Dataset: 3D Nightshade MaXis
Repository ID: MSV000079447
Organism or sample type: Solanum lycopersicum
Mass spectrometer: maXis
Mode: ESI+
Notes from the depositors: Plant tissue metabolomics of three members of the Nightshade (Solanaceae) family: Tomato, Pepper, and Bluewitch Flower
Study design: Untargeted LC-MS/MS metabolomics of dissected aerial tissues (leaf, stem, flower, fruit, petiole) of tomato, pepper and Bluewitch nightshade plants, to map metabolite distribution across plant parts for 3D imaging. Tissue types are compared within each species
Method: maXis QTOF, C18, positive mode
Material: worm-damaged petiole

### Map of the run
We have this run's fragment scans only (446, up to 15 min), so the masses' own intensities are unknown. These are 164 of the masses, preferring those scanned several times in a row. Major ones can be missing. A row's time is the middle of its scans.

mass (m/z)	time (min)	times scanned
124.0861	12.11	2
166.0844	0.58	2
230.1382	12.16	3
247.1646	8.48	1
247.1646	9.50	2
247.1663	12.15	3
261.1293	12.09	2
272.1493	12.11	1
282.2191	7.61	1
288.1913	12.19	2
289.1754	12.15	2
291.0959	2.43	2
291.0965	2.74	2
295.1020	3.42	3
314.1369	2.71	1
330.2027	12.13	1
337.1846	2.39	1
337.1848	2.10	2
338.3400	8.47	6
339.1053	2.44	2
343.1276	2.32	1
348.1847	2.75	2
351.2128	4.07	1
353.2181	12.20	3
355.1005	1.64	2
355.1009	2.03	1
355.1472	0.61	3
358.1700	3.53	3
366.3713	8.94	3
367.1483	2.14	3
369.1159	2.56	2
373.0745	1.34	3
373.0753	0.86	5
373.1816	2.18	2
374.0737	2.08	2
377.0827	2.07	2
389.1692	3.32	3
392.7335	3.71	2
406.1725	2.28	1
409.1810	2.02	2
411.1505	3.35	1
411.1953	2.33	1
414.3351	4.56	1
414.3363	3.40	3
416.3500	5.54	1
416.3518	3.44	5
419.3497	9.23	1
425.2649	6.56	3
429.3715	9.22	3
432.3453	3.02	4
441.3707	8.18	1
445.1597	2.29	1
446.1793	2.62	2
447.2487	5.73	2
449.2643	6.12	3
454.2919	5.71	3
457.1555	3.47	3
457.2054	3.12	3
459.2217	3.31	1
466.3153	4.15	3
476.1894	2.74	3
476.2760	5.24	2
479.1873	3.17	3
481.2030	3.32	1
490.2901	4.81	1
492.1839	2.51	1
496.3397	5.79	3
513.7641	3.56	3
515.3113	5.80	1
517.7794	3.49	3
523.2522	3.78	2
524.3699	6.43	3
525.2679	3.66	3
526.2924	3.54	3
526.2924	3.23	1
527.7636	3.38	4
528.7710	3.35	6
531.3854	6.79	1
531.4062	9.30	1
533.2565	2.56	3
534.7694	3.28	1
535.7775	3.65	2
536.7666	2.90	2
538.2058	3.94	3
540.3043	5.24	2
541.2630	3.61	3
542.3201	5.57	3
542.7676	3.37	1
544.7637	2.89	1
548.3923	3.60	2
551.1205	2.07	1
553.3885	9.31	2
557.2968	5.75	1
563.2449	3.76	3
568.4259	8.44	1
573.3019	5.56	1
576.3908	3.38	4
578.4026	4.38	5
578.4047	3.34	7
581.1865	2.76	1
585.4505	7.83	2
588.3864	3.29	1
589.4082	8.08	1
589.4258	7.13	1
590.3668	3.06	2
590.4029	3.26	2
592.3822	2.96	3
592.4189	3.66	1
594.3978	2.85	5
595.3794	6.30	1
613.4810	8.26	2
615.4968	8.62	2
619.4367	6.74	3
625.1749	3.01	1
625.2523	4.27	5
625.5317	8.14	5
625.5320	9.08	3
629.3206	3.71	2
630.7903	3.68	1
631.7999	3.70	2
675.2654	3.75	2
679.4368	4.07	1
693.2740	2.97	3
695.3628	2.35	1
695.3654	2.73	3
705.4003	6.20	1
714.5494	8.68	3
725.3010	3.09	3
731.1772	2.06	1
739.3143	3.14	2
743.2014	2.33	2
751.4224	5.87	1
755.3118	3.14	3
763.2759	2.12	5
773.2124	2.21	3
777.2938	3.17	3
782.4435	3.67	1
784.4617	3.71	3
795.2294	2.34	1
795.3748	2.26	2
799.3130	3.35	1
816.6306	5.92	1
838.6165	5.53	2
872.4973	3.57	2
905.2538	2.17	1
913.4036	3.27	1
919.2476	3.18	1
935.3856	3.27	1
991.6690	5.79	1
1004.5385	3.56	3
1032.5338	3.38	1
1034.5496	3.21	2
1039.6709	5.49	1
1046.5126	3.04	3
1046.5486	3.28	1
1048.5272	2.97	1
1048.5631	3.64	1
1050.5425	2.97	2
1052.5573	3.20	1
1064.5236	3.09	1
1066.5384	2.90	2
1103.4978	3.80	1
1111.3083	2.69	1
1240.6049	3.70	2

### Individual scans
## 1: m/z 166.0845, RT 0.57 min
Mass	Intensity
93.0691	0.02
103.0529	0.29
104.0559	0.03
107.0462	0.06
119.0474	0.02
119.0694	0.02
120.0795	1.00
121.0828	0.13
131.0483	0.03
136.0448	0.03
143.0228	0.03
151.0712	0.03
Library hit: Phenylalanine; C9H11NO2; [M+H]+; NC(Cc1ccccc1)C(=O)O. No standard was run, so an isomer is possible. Class: Organic acids and derivatives > Carboxylic acids and derivatives.
Fragment ions:
- m/z 93.0691 C7H9+ (loss of C2H3NO2)
- m/z 103.0529 C8H7+ (loss of CH5NO2)
- m/z 120.0795 C8H10N+ (loss of CH2O2)
- m/z 131.0483 C9H7O+ (loss of H2O + NH3)

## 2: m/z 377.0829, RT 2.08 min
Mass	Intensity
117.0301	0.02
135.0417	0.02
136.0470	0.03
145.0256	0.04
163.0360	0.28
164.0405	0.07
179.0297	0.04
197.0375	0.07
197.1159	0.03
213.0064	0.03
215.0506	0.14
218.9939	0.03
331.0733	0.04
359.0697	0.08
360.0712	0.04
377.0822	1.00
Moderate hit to Chlorogenic Acid, O(C(=O)C=Cc1ccc(O)c(O)c1)C1CC(O)(C(=O)O)CC(O)C1O; C16H18O9 as [M+Na]+. The formula is firmer than the structure. Could also be Cryptochlorogenic acid (O=C(C=Cc1ccc(O)c(O)c1)OC1C(O)CC(O)(C(=O)O)CC1O). Compound class: Organic oxygen compounds / Organooxygen compounds.
Fragment ions:
- m/z 117.0301 C6H6NaO+
- m/z 135.0417 C8H7O2+
- m/z 145.0256 C7H6NaO2+
- m/z 163.0360 C7H8NaO3+
- m/z 179.0297 C7H8NaO4+ (loss of C9H10O5)
- m/z 215.0506 C7H12NaO6+ (loss of C9H6O3)
- m/z 377.0822 precursor

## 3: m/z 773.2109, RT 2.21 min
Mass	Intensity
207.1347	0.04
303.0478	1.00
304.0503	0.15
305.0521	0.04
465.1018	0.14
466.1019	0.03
[M+H]+ of C33H40O21; a weak lead is CC1OC(OCC2OC(Oc3cc(O)c4c(=O)c(OC5OC(CO)C(O)C(O)C5O)c(-c5ccc(O)c(O)c5)oc4c3)C(O)C(O)C2O)C(O)C(O)C1O or something close to it.
Fragment ions:
- m/z 303.0478 C15H11O7+

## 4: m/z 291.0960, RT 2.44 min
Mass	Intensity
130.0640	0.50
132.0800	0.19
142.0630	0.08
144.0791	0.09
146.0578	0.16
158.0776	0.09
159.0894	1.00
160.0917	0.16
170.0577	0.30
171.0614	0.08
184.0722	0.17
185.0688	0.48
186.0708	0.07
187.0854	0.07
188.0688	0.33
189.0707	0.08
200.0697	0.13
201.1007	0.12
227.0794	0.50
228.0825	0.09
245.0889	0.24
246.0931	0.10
Tentatively Malonyltryptophan, O=C(O)CC(=O)NC(Cc1c[nH]c2ccccc12)C(=O)O (C14H14N2O5, [M+H]+).
Structure candidates for C14H14N2O5 [M+H]+, most likely first:
- Malonyltryptophan, O=C(O)CC(=O)NC(Cc1c[nH]c2ccccc12)C(=O)O, p=67%
- other, p=33%
Fragment ions:
- m/z 130.0640 C9H8N+ (loss of C5H7NO5)
- m/z 132.0800 C9H10N+ (loss of C5H5NO5)
- m/z 142.0630 C10H8N+ (loss of C4H7NO5)
- m/z 144.0791 C10H10N+ (loss of C4H5NO5)
- m/z 146.0578 C9H8NO+ (loss of C5H7NO4)
- m/z 159.0894 C10H11N2+ (loss of C4H4O5)
- m/z 170.0577 C11H8NO+ (loss of C3H7NO4)
- m/z 185.0688 C11H9N2O+ (loss of C3H6O4)
- m/z 187.0854 C11H11N2O+ (loss of C3H4O4)
- m/z 188.0688 C11H10NO2+ (loss of C3H5NO3)
- m/z 200.0697 C12H10NO2+ (loss of C2H5NO3)
- m/z 201.1007 C12H13N2O+ (loss of C2H2O4)
- m/z 227.0794 C13H11N2O2+ (loss of CH2O2 + H2O)
- m/z 245.0889 C13H13N2O3+ (loss of CH2O2)

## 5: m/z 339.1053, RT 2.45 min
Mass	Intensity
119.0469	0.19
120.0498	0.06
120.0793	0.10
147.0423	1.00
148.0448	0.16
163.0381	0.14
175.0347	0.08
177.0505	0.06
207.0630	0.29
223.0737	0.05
[M+H]+ of C16H18O8; a weak lead is 4-P-Coumaroylquinic acid, O=C(C=Cc1ccc(O)cc1)OC1C(O)CC(O)(C(=O)O)CC1O or something close to it.
Fragment ions:
- m/z 147.0423 C9H7O2+ (loss of C7H12O6)
- m/z 163.0381 C9H7O3+ (loss of C7H12O5)
- m/z 207.0630 C11H11O4+ (loss of C5H8O4)
- m/z 223.0737 C15H11O2+

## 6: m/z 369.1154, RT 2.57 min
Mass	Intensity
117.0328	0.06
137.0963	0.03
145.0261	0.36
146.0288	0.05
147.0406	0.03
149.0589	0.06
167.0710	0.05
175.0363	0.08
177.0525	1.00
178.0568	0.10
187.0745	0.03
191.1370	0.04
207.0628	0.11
Formula C17H20O9, ion [M+H]+. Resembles 4-Feruloylquinic acid (COc1cc(C=CC(=O)OC2C(O)CC(O)(C(=O)O)CC2O)ccc1O) but not peak for peak; possibly an isomer. Ambiguous: Methyl chlorogenate (COC(=O)C1(O)CC(O)C(O)C(OC(=O)C=Cc2ccc(O)c(O)c2)C1) fits too.
Fragment ions:
- m/z 117.0328 C8H5O+
- m/z 145.0261 C9H5O2+
- m/z 149.0589 C9H9O2+
- m/z 177.0525 C10H9O3+ (loss of C7H12O6)

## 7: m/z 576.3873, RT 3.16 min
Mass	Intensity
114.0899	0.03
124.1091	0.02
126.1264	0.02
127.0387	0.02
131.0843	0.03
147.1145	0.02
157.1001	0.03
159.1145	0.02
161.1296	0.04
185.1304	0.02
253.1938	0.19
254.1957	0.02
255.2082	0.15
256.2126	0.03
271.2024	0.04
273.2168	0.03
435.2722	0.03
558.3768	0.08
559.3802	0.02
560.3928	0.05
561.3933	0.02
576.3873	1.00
[M+H]+ of C33H53NO7; a weak lead is 3beta-{O-glucopyranosyloxy}-22alphaN-spirosol-5-ene, CC1CCC2(NC1)OC1CC3C4CC=C5CC(OC6OC(CO)C(O)C(O)C6O)CCC5(C)C4CCC3(C)C1C2C or something close to it. Likely class: Steroids and steroid derivatives.
Fragment ions:
- m/z 114.0899 C6H12NO+
- m/z 126.1264 C8H16N+
- m/z 127.0387 C6H7O3+
- m/z 131.0843 C10H11+
- m/z 147.1145 C11H15+
- m/z 157.1001 C12H13+
- m/z 159.1145 C12H15+
- m/z 185.1304 C14H17+
- m/z 253.1938 C19H25+
- m/z 255.2082 C19H27+
- m/z 271.2024 C19H27O+
- m/z 435.2722 C25H39O6+ (loss of C8H15NO)
- m/z 558.3768 C33H52NO6+ (loss of H2O)
- m/z 576.3873 precursor

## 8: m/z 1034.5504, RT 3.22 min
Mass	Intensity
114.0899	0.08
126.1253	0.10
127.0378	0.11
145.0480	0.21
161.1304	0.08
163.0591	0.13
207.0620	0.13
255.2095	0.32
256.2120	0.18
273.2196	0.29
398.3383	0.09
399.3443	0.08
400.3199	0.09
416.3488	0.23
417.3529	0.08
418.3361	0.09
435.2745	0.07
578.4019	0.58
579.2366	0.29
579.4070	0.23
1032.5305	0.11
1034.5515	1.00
[M+H]+ of C50H83NO21: Tomatine, CC1CCC2(NC1)OC1CC3C4CCC5CC(OC6OC(CO)C(OC7OC(CO)C(O)C(OC8OCC(O)C(O)C8O)C7OC7OC(CO)C(O)C(O)C7O)C(O)C6O)CCC5(C)C4CCC3(C)C1C2C, or an isomer much like it. Likely class: Steroids and steroid derivatives.
Structure candidates for C50H83NO21 [M+H]+, most likely first:
- Tomatine, CC1CCC2(NC1)OC1CC3C4CCC5CC(OC6OC(CO)C(OC7OC(CO)C(O)C(OC8OCC(O)C(O)C8O)C7OC7OC(CO)C(O)C(O)C7O)C(O)C6O)CCC5(C)C4CCC3(C)C1C2C, p=44%
- CC1CCC2(NC1)OC1CC3C4CCC5CC(OC6OC(CO)C(OC7OC(CO)C(OC8OCC(O)C(O)C8O)C(O)C7OC7OC(CO)C(O)C(O)C7O)C(O)C6O)CCC5(C)C4CCC3(C)C1C2C, p=7%
- other, p=49%
Fragment ions:
- m/z 114.0899 C6H12NO+
- m/z 127.0378 C6H7O3+
- m/z 145.0480 C6H9O4+
- m/z 161.1304 C12H17+
- m/z 163.0591 C6H11O5+
- m/z 207.0620 C11H11O4+
- m/z 255.2095 C19H27+
- m/z 273.2196 C19H29O+
- m/z 398.3383 C27H44NO+
- m/z 399.3443 C24H47O4+
- m/z 400.3199 C26H42NO2+
- m/z 416.3488 C27H46NO2+
- m/z 435.2745 C28H37NO3+•
- m/z 578.4019 C33H56NO7+
- m/z 579.2366 C29H39O12+
- m/z 1034.5515 precursor

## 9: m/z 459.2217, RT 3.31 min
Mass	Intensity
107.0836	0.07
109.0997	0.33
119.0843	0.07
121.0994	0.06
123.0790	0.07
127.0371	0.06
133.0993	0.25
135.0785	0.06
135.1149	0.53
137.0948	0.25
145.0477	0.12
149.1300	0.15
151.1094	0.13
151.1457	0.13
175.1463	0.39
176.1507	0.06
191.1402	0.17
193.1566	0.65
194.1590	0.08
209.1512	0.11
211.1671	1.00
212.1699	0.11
[M+H]+ of C22H34O10; a weak lead is CC1=CC(=O)CC(C)(C)C1CCC(C)OC1OC(COC(=O)CC(=O)O)C(O)C(O)C1O or something close to it. Likely class: Fatty Acyls.
Fragment ions:
- m/z 107.0836 C8H11+
- m/z 109.0997 C8H13+
- m/z 119.0843 C9H11+
- m/z 121.0994 C9H13+
- m/z 123.0790 C8H11O+
- m/z 127.0371 C6H7O3+
- m/z 133.0993 C10H13+
- m/z 135.0785 C9H11O+
- m/z 135.1149 C10H15+
- m/z 137.0948 C9H13O+
- m/z 145.0477 C6H9O4+
- m/z 151.1094 C10H15O+
- m/z 151.1457 C11H19+
- m/z 175.1463 C13H19+
- m/z 191.1402 C13H19O+
- m/z 193.1566 C13H21O+
- m/z 209.1512 C13H21O2+
- m/z 211.1671 C13H23O2+

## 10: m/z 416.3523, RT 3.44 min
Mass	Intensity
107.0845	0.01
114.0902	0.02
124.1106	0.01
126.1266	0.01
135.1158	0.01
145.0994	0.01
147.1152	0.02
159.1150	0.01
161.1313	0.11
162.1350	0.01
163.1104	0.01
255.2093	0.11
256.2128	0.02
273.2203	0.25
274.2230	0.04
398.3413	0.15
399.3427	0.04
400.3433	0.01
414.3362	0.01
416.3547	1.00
Tomatidine, C27H45NO2, [M+H]+, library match (level 2). SMILES CC1CCC2(NC1)OC1CC3C4CCC5CC(O)CCC5(C)C4CCC3(C)C1C2C.
Fragment ions:
- m/z 107.0845 C8H11+
- m/z 114.0902 C6H12NO+
- m/z 124.1106 C8H14N+
- m/z 126.1266 C8H16N+
- m/z 135.1158 C10H15+
- m/z 145.0994 C11H13+
- m/z 147.1152 C11H15+
- m/z 159.1150 C12H15+
- m/z 161.1313 C12H17+
- m/z 255.2093 C19H27+ (loss of C8H19NO2)
- m/z 273.2203 C19H29O+ (loss of C8H17NO)

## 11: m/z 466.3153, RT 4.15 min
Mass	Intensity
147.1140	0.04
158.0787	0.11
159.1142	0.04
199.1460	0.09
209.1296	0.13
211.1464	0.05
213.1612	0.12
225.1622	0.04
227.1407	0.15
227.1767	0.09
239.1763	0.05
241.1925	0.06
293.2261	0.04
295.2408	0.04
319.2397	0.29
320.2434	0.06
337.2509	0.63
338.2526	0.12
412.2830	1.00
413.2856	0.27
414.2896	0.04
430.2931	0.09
glycocholic acid, C26H43NO6, [M+H]+, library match (level 2). SMILES CC(CCC(=O)NCC(=O)O)C1CCC2C3C(O)CC4CC(O)CCC4(C)C3CC(O)C12C The spectrum does not separate it from glycohyocholic acid (CC(CCC(=O)NCC(=O)O)C1CCC2C3C(O)C(O)C4CC(O)CCC4(C)C3CCC12C). Compound class: Lipids and lipid-like molecules > Steroids and steroid derivatives.
Fragment ions:
- m/z 158.0787 C7H12NO3+
- m/z 199.1460 C15H19+
- m/z 209.1296 C16H17+
- m/z 211.1464 C16H19+
- m/z 213.1612 C16H21+
- m/z 225.1622 C17H21+
- m/z 227.1407 C16H19O+
- m/z 227.1767 C17H23+
- m/z 239.1763 C18H23+
- m/z 241.1925 C18H25+
- m/z 319.2397 C24H31+
- m/z 337.2509 C24H33O+
- m/z 412.2830 C26H38NO3+ (loss of 3 H2O)
- m/z 430.2931 C26H40NO4+ (loss of 2 H2O)

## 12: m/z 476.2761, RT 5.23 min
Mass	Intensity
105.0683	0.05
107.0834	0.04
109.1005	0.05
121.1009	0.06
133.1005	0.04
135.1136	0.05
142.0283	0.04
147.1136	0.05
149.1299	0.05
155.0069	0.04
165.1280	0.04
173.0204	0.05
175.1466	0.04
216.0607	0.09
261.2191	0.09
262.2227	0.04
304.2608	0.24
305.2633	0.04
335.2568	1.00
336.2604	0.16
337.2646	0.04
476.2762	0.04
Level 3: LPE 18:3 | C23H42NO7P | [M+H]+. The chain is known only by its carbons and double bonds.
Fragment ions:
- m/z 105.0683 C8H9+
- m/z 109.1005 C8H13+
- m/z 121.1009 C9H13+
- m/z 133.1005 C10H13+
- m/z 173.0204 C3H10O6P+
- m/z 175.1466 C13H19+
- m/z 216.0607 C5H15NO6P+
- m/z 261.2191 C18H29O+
- m/z 304.2608 C20H34NO+ (loss of C3H9O6P)
- m/z 335.2568 C21H35O3+ (loss of C2H8NO4P)
- m/z 476.2762 precursor

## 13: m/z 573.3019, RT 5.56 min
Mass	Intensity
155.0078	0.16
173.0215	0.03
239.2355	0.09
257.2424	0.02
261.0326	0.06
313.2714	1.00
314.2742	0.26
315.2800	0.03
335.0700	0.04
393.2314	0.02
Probably LPI 16:0, C25H49O12P, as [M+H]+.
Fragment ions:
- m/z 239.2355 C16H31O+
- m/z 313.2714 C19H37O3+
- m/z 335.0700 C9H20O11P+

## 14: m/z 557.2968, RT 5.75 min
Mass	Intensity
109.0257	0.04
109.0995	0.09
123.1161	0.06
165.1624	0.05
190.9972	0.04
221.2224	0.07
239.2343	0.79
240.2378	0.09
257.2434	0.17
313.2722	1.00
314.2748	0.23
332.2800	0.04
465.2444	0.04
A weak lead: SQMG 16:0, C25H48O11S, [M+H]+.
Fragment ions:
- m/z 109.0995 C8H13+
- m/z 123.1161 C9H15+
- m/z 165.1624 C12H21+
- m/z 239.2343 C16H31O+
- m/z 313.2722 C19H37O3+
- m/z 465.2444 C22H41O8S+ (loss of C3H8O3)

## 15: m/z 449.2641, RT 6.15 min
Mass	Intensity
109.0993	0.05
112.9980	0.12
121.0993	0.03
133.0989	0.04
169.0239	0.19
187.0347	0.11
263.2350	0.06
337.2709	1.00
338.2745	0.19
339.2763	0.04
[M+H]+ of C22H41O7P; a weak lead is CCCCCC=CCC=CCCCCCCCC(=O)OCC(O)COP(=O)(O)OC or something close to it. Likely class: Glycerophospholipids.
Fragment ions:
- m/z 109.0993 C8H13+
- m/z 112.9980 CH6O4P+
- m/z 169.0239 C4H10O5P+
- m/z 187.0347 C4H12O6P+
- m/z 263.2350 C18H31O+ (loss of C4H11O6P)
- m/z 337.2709 C21H37O3+ (loss of CH5O4P)

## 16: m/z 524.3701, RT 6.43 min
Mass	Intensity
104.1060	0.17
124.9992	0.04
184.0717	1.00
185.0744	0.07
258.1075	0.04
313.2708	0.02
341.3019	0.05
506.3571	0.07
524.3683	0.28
Lipid: LPC 18:0 (C26H54NO7P, [M+H]+).
Fragment ions:
- m/z 104.1060 C5H14NO+
- m/z 124.9992 C2H6O4P+
- m/z 184.0717 C5H15NO4P+
- m/z 341.3019 C21H41O3+ (loss of C5H14NO4P)
- m/z 506.3571 C26H53NO6P+ (loss of H2O)
- m/z 524.3683 precursor

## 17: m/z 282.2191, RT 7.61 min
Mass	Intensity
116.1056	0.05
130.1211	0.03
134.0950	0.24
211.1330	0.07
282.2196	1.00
Tentatively N-phenyl-4-(2,4,4-trimethylpentan-2-yl)aniline, CC(C)(C)CC(C)(C)c1ccc(Nc2ccccc2)cc1 (C20H27N, [M+H]+). Likely class: Benzene and substituted derivatives.
Structure candidates for C20H27N [M+H]+, most likely first:
- N-phenyl-4-(2,4,4-trimethylpentan-2-yl)aniline, CC(C)(C)CC(C)(C)c1ccc(Nc2ccccc2)cc1, p=54%
- DBDPA, CC(C)(C)c1ccc(Nc2ccc(C(C)(C)C)cc2)cc1, p=10%
- 4-(2-methylheptan-2-yl)-N-phenylaniline, CCCCCC(C)(C)c1ccc(Nc2ccccc2)cc1, p=6%
- other, p=30%
Fragment ions:
- m/z 134.0950 C9H12N+ (loss of C11H16)
- m/z 211.1330 C15H17N+•
- m/z 282.2196 precursor

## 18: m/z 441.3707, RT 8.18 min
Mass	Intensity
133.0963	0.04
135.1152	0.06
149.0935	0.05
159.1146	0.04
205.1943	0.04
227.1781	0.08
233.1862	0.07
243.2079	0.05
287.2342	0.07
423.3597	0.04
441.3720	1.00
Tentatively 11-oxo-beta-amyrin, CC1(C)CCC2(C)CCC3(C)C(=CC(=O)C4C5(C)CCC(O)C(C)(C)C5CCC43C)C2C1 (C30H48O2, [M+H]+). Likely class: Prenol lipids.
Structure candidates for C30H48O2 [M+H]+, most likely first:
- 11-oxo-beta-amyrin, CC1(C)CCC2(C)CCC3(C)C(=CC(=O)C4C5(C)CCC(O)C(C)(C)C5CCC43C)C2C1, p=59%
- 11-oxo-alpha-amyrin, CC1CCC2(C)CCC3(C)C(=CC(=O)C4C5(C)CCC(O)C(C)(C)C5CCC43C)C2C1C, p=14%
- C=C(C)C1CCC2(C)C(=O)CC3(C)C(CCC4C5(C)CCC(O)C(C)(C)C5CCC43C)C12, p=4%
- other, p=23%
Fragment ions:
- m/z 135.1152 C10H15+
- m/z 159.1146 C12H15+
- m/z 205.1943 C15H25+
- m/z 227.1781 C17H23+
- m/z 243.2079 C18H27+ (loss of C12H22O2)
- m/z 287.2342 C20H31O+ (loss of C10H18O)
- m/z 423.3597 C30H47O+ (loss of H2O)
- m/z 441.3720 precursor

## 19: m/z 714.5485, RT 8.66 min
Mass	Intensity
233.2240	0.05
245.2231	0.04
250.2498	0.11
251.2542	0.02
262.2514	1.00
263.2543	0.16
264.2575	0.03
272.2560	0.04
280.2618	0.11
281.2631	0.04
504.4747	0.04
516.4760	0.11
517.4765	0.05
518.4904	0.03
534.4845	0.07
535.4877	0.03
A weak lead: HexCer 34:2;O3, C40H75NO9, [M+H]+.
Fragment ions:
- m/z 233.2240 C17H29+
- m/z 250.2498 C17H32N+
- m/z 262.2514 C18H32N+
- m/z 280.2618 C18H34NO+
- m/z 516.4760 C34H62NO2+ (loss of C6H14O7)
- m/z 534.4845 C34H64NO3+ (loss of C6H12O6)

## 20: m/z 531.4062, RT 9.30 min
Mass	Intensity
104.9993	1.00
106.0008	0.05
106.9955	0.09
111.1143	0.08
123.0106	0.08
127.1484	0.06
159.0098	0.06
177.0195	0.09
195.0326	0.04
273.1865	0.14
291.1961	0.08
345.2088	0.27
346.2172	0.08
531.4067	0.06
Level 3: C30H58O5S | [M+H]+ | CCCCCCCCCCCCOC(=O)CCSCCC(=O)OCCCCCCC(O)CCCCC or isomer Branching and double-bond position are not determined by this spectrum.
Fragment ions:
- m/z 104.9993 C3H5O2S+
- m/z 123.0106 C3H7O3S+
- m/z 159.0098 C6H7O3S+
- m/z 177.0195 C6H9O4S+
- m/z 273.1865 C15H29O2S+
- m/z 291.1961 C15H31O3S+
- m/z 345.2088 C18H33O4S+ (loss of C12H26O)
- m/z 531.4067 precursor

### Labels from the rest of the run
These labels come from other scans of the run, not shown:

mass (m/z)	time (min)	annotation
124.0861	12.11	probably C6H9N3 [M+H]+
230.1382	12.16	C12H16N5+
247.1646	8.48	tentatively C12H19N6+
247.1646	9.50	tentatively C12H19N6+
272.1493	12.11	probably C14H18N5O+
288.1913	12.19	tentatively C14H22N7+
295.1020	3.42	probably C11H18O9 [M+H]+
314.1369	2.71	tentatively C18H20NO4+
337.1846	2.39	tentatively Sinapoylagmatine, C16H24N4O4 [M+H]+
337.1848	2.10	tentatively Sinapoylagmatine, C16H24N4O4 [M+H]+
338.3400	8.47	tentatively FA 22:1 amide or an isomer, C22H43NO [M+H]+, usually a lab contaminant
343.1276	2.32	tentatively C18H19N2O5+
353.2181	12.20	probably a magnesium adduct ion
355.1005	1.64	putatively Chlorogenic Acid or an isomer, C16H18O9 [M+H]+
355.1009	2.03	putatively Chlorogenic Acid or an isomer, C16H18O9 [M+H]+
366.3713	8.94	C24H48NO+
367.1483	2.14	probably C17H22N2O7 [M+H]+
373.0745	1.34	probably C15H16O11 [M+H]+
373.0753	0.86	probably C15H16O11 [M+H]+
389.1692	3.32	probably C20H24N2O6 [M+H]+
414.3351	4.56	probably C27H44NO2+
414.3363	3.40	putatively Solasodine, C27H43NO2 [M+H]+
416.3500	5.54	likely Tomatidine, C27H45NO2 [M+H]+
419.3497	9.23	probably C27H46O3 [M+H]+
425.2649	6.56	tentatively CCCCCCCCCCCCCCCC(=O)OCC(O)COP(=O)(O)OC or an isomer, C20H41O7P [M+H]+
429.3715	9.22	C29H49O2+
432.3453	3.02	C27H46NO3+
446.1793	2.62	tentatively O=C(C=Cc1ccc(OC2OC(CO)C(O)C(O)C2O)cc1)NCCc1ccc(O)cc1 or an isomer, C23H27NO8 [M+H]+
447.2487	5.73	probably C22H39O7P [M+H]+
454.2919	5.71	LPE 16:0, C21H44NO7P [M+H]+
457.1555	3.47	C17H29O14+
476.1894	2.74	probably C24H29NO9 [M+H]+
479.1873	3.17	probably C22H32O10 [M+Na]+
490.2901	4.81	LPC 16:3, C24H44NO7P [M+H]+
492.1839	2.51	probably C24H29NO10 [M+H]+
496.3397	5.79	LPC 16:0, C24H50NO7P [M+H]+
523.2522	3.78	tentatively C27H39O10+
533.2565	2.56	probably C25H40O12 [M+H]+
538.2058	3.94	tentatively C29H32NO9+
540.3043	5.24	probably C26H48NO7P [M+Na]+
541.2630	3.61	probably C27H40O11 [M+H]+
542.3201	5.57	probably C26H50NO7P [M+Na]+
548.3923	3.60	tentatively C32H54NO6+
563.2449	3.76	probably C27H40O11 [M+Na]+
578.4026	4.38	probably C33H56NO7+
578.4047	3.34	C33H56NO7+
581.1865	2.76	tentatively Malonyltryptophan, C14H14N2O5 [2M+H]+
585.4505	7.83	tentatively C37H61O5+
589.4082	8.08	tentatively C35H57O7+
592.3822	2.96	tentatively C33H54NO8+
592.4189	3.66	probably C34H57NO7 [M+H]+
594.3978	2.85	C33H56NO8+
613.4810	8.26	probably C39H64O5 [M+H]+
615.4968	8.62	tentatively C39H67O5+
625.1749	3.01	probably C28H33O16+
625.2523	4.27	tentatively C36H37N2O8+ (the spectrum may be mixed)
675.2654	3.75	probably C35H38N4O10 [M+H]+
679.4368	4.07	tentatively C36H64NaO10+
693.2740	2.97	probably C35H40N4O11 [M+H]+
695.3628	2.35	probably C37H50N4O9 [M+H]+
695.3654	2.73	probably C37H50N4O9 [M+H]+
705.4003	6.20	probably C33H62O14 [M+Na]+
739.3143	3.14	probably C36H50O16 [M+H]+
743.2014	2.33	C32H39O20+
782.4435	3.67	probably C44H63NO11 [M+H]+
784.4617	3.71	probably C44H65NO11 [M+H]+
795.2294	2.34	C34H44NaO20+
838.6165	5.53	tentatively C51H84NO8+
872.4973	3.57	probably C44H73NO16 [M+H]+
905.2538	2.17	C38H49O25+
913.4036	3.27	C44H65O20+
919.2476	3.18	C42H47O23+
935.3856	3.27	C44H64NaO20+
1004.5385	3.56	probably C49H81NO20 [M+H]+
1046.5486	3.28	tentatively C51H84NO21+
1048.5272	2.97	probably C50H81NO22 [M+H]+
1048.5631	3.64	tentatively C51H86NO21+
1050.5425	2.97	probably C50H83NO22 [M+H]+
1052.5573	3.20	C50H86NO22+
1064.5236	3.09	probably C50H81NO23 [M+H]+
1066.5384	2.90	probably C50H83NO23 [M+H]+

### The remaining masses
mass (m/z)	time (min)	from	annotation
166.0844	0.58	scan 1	putatively Phenylalanine, C9H11NO2 [M+H]+
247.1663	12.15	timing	probably [2M+H]+ of the molecule that gives 124.0861 (C6H9N3)
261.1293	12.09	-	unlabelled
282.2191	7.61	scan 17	tentatively N-phenyl-4-(2,4,4-trimethylpentan-2-yl)aniline, C20H27N [M+H]+, usually a lab contaminant
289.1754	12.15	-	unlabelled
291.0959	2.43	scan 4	tentatively Malonyltryptophan, C14H14N2O5 [M+H]+
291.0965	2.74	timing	probably [M+H]+ of the molecule that gives 581.1865 (tentatively Malonyltryptophan)
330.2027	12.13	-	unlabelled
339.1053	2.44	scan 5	tentatively 4-P-Coumaroylquinic acid or an isomer, C16H18O8 [M+H]+
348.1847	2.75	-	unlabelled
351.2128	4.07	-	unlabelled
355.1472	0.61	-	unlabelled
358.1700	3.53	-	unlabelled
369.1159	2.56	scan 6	tentatively 4-Feruloylquinic acid or an isomer, C17H20O9 [M+H]+
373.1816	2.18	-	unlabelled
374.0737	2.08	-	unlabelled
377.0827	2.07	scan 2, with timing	probably [M+Na]+ of the molecule that gives 355.1009 (putatively Chlorogenic Acid or an isomer)
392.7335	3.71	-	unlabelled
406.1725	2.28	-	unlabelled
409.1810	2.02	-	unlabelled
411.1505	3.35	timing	probably [M+Na]+ of the molecule that gives 389.1692 (C20H24N2O6)
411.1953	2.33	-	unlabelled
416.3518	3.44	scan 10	putatively Tomatidine, C27H45NO2 [M+H]+
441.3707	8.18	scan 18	tentatively 11-oxo-beta-amyrin, C30H48O2 [M+H]+
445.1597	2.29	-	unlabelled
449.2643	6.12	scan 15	tentatively CCCCCC=CCC=CCCCCCCCC(=O)OCC(O)COP(=O)(O)OC or an isomer, C22H41O7P [M+H]+
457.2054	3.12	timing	probably [M+H]+ of the molecule that gives 479.1873 (C22H32O10)
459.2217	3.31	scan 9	tentatively CC1=CC(=O)CC(C)(C)C1CCC(C)OC1OC(COC(=O)CC(=O)O)C(O)C(O)C1O or an isomer, C22H34O10 [M+H]+
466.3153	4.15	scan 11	putatively glycocholic acid or an isomer, C26H43NO6 [M+H]+
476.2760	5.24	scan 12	LPE 18:3, C23H42NO7P [M+H]+
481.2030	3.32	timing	probably [M+Na]+ of the molecule that gives 459.2217 (C22H34O10)
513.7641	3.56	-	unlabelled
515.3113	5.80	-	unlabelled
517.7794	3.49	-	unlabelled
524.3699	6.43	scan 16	LPC 18:0, C26H54NO7P [M+H]+
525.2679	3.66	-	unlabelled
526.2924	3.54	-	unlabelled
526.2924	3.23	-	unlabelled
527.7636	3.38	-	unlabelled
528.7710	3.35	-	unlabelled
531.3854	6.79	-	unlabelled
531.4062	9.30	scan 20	tentatively CCCCCCCCCCCCOC(=O)CCSCCC(=O)OCCCCCCC(O)CCCCC or an isomer, C30H58O5S [M+H]+, usually a lab contaminant
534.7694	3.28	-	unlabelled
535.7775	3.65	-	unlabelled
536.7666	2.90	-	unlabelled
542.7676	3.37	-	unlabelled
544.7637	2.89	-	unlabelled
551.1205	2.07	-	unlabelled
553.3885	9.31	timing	probably [M+Na]+ of the molecule that gives 531.4062 (tentatively CCCCCCCCCCCCOC(=O)CCSCCC(=O)OCCCCCCC(O)CCCCC or an isomer), usually a lab contaminant
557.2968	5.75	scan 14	tentatively SQMG 16:0, C25H48O11S [M+H]+
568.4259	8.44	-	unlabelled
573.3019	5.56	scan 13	likely LPI 16:0, C25H49O12P [M+H]+
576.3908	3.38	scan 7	tentatively 3beta-{O-glucopyranosyloxy}-22alphaN-spirosol-5-ene or an isomer, C33H53NO7 [M+H]+
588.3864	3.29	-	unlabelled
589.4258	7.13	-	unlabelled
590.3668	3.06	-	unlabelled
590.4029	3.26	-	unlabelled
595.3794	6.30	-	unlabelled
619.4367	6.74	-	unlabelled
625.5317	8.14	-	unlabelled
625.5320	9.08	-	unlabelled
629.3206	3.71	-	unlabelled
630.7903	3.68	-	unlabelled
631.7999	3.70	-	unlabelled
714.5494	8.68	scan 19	tentatively HexCer 34:2;O3, C40H75NO9 [M+H]+
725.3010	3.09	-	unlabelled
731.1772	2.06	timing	probably [2M+Na]+ of the molecule that gives 355.1009 (putatively Chlorogenic Acid or an isomer)
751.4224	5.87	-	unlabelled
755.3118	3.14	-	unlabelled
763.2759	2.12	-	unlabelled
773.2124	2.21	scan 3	tentatively CC1OC(OCC2OC(Oc3cc(O)c4c(=O)c(OC5OC(CO)C(O)C(O)C5O)c(-c5ccc(O)c(O)c5)oc4c3)C(O)C(O)C2O)C(O)C(O)C1O or an isomer, C33H40O21 [M+H]+
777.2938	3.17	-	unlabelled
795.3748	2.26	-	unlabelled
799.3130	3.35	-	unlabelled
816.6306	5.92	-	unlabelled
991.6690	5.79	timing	probably [2M+H]+ of the molecule that gives 496.3397 (LPC 16:0)
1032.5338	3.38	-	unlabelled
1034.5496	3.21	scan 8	Tomatine or an isomer, C50H83NO21 [M+H]+
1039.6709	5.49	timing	probably [2M+H]+ of the molecule that gives 542.3201 (C26H50NO7P)
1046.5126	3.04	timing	probably [M+H-H2O]+ of the molecule that gives 1064.5236 (C50H81NO23)
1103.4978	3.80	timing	probably [2M+Na]+ of the molecule that gives 563.2449 (C27H40O11)
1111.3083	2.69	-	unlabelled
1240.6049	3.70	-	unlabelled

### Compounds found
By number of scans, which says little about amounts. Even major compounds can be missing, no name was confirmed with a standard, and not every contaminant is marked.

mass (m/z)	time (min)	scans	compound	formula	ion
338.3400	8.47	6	tentatively FA 22:1 amide or an isomer, usually a lab contaminant	C22H43NO	[M+H]+
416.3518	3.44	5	putatively Tomatidine	C27H45NO2	[M+H]+
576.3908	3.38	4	tentatively 3beta-{O-glucopyranosyloxy}-22alphaN-spirosol-5-ene or an isomer	C33H53NO7	[M+H]+
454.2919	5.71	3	LPE 16:0	C21H44NO7P	[M+H]+
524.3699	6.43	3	LPC 18:0	C26H54NO7P	[M+H]+
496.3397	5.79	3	LPC 16:0	C24H50NO7P	[M+H]+
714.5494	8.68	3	tentatively HexCer 34:2;O3	C40H75NO9	[M+H]+
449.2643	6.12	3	tentatively CCCCCC=CCC=CCCCCCCCC(=O)OCC(O)COP(=O)(O)OC or an isomer	C22H41O7P	[M+H]+
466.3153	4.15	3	putatively glycocholic acid or an isomer	C26H43NO6	[M+H]+
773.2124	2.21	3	tentatively CC1OC(OCC2OC(Oc3cc(O)c4c(=O)c(OC5OC(CO)C(O)C(O)C5O)c(-c5ccc(O)c(O)c5)oc4c3)C(O)C(O)C2O)C(O)C(O)C1O or an isomer	C33H40O21	[M+H]+
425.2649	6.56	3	tentatively CCCCCCCCCCCCCCCC(=O)OCC(O)COP(=O)(O)OC or an isomer	C20H41O7P	[M+H]+
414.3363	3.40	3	putatively Solasodine	C27H43NO2	[M+H]+
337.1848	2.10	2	tentatively Sinapoylagmatine	C16H24N4O4	[M+H]+
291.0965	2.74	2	tentatively Malonyltryptophan	C14H14N2O5	probably [M+H]+
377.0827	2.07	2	putatively Chlorogenic Acid or an isomer	C16H18O9	probably [M+Na]+
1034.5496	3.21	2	Tomatine or an isomer	C50H83NO21	[M+H]+
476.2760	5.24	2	LPE 18:3	C23H42NO7P	[M+H]+
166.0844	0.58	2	putatively Phenylalanine	C9H11NO2	[M+H]+
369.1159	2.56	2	tentatively 4-Feruloylquinic acid or an isomer	C17H20O9	[M+H]+
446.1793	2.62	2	tentatively O=C(C=Cc1ccc(OC2OC(CO)C(O)C(O)C2O)cc1)NCCc1ccc(O)cc1 or an isomer	C23H27NO8	[M+H]+
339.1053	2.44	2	tentatively 4-P-Coumaroylquinic acid or an isomer	C16H18O8	[M+H]+
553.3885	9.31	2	tentatively CCCCCCCCCCCCOC(=O)CCSCCC(=O)OCCCCCCC(O)CCCCC or an isomer, usually a lab contaminant	C30H58O5S	probably [M+Na]+
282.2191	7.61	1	tentatively N-phenyl-4-(2,4,4-trimethylpentan-2-yl)aniline, usually a lab contaminant	C20H27N	[M+H]+
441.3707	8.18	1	tentatively 11-oxo-beta-amyrin	C30H48O2	[M+H]+
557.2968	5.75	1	tentatively SQMG 16:0	C25H48O11S	[M+H]+
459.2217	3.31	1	tentatively CC1=CC(=O)CC(C)(C)C1CCC(C)OC1OC(COC(=O)CC(=O)O)C(O)C(O)C1O or an isomer	C22H34O10	[M+H]+
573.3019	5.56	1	likely LPI 16:0	C25H49O12P	[M+H]+
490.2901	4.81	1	LPC 16:3	C24H44NO7P	[M+H]+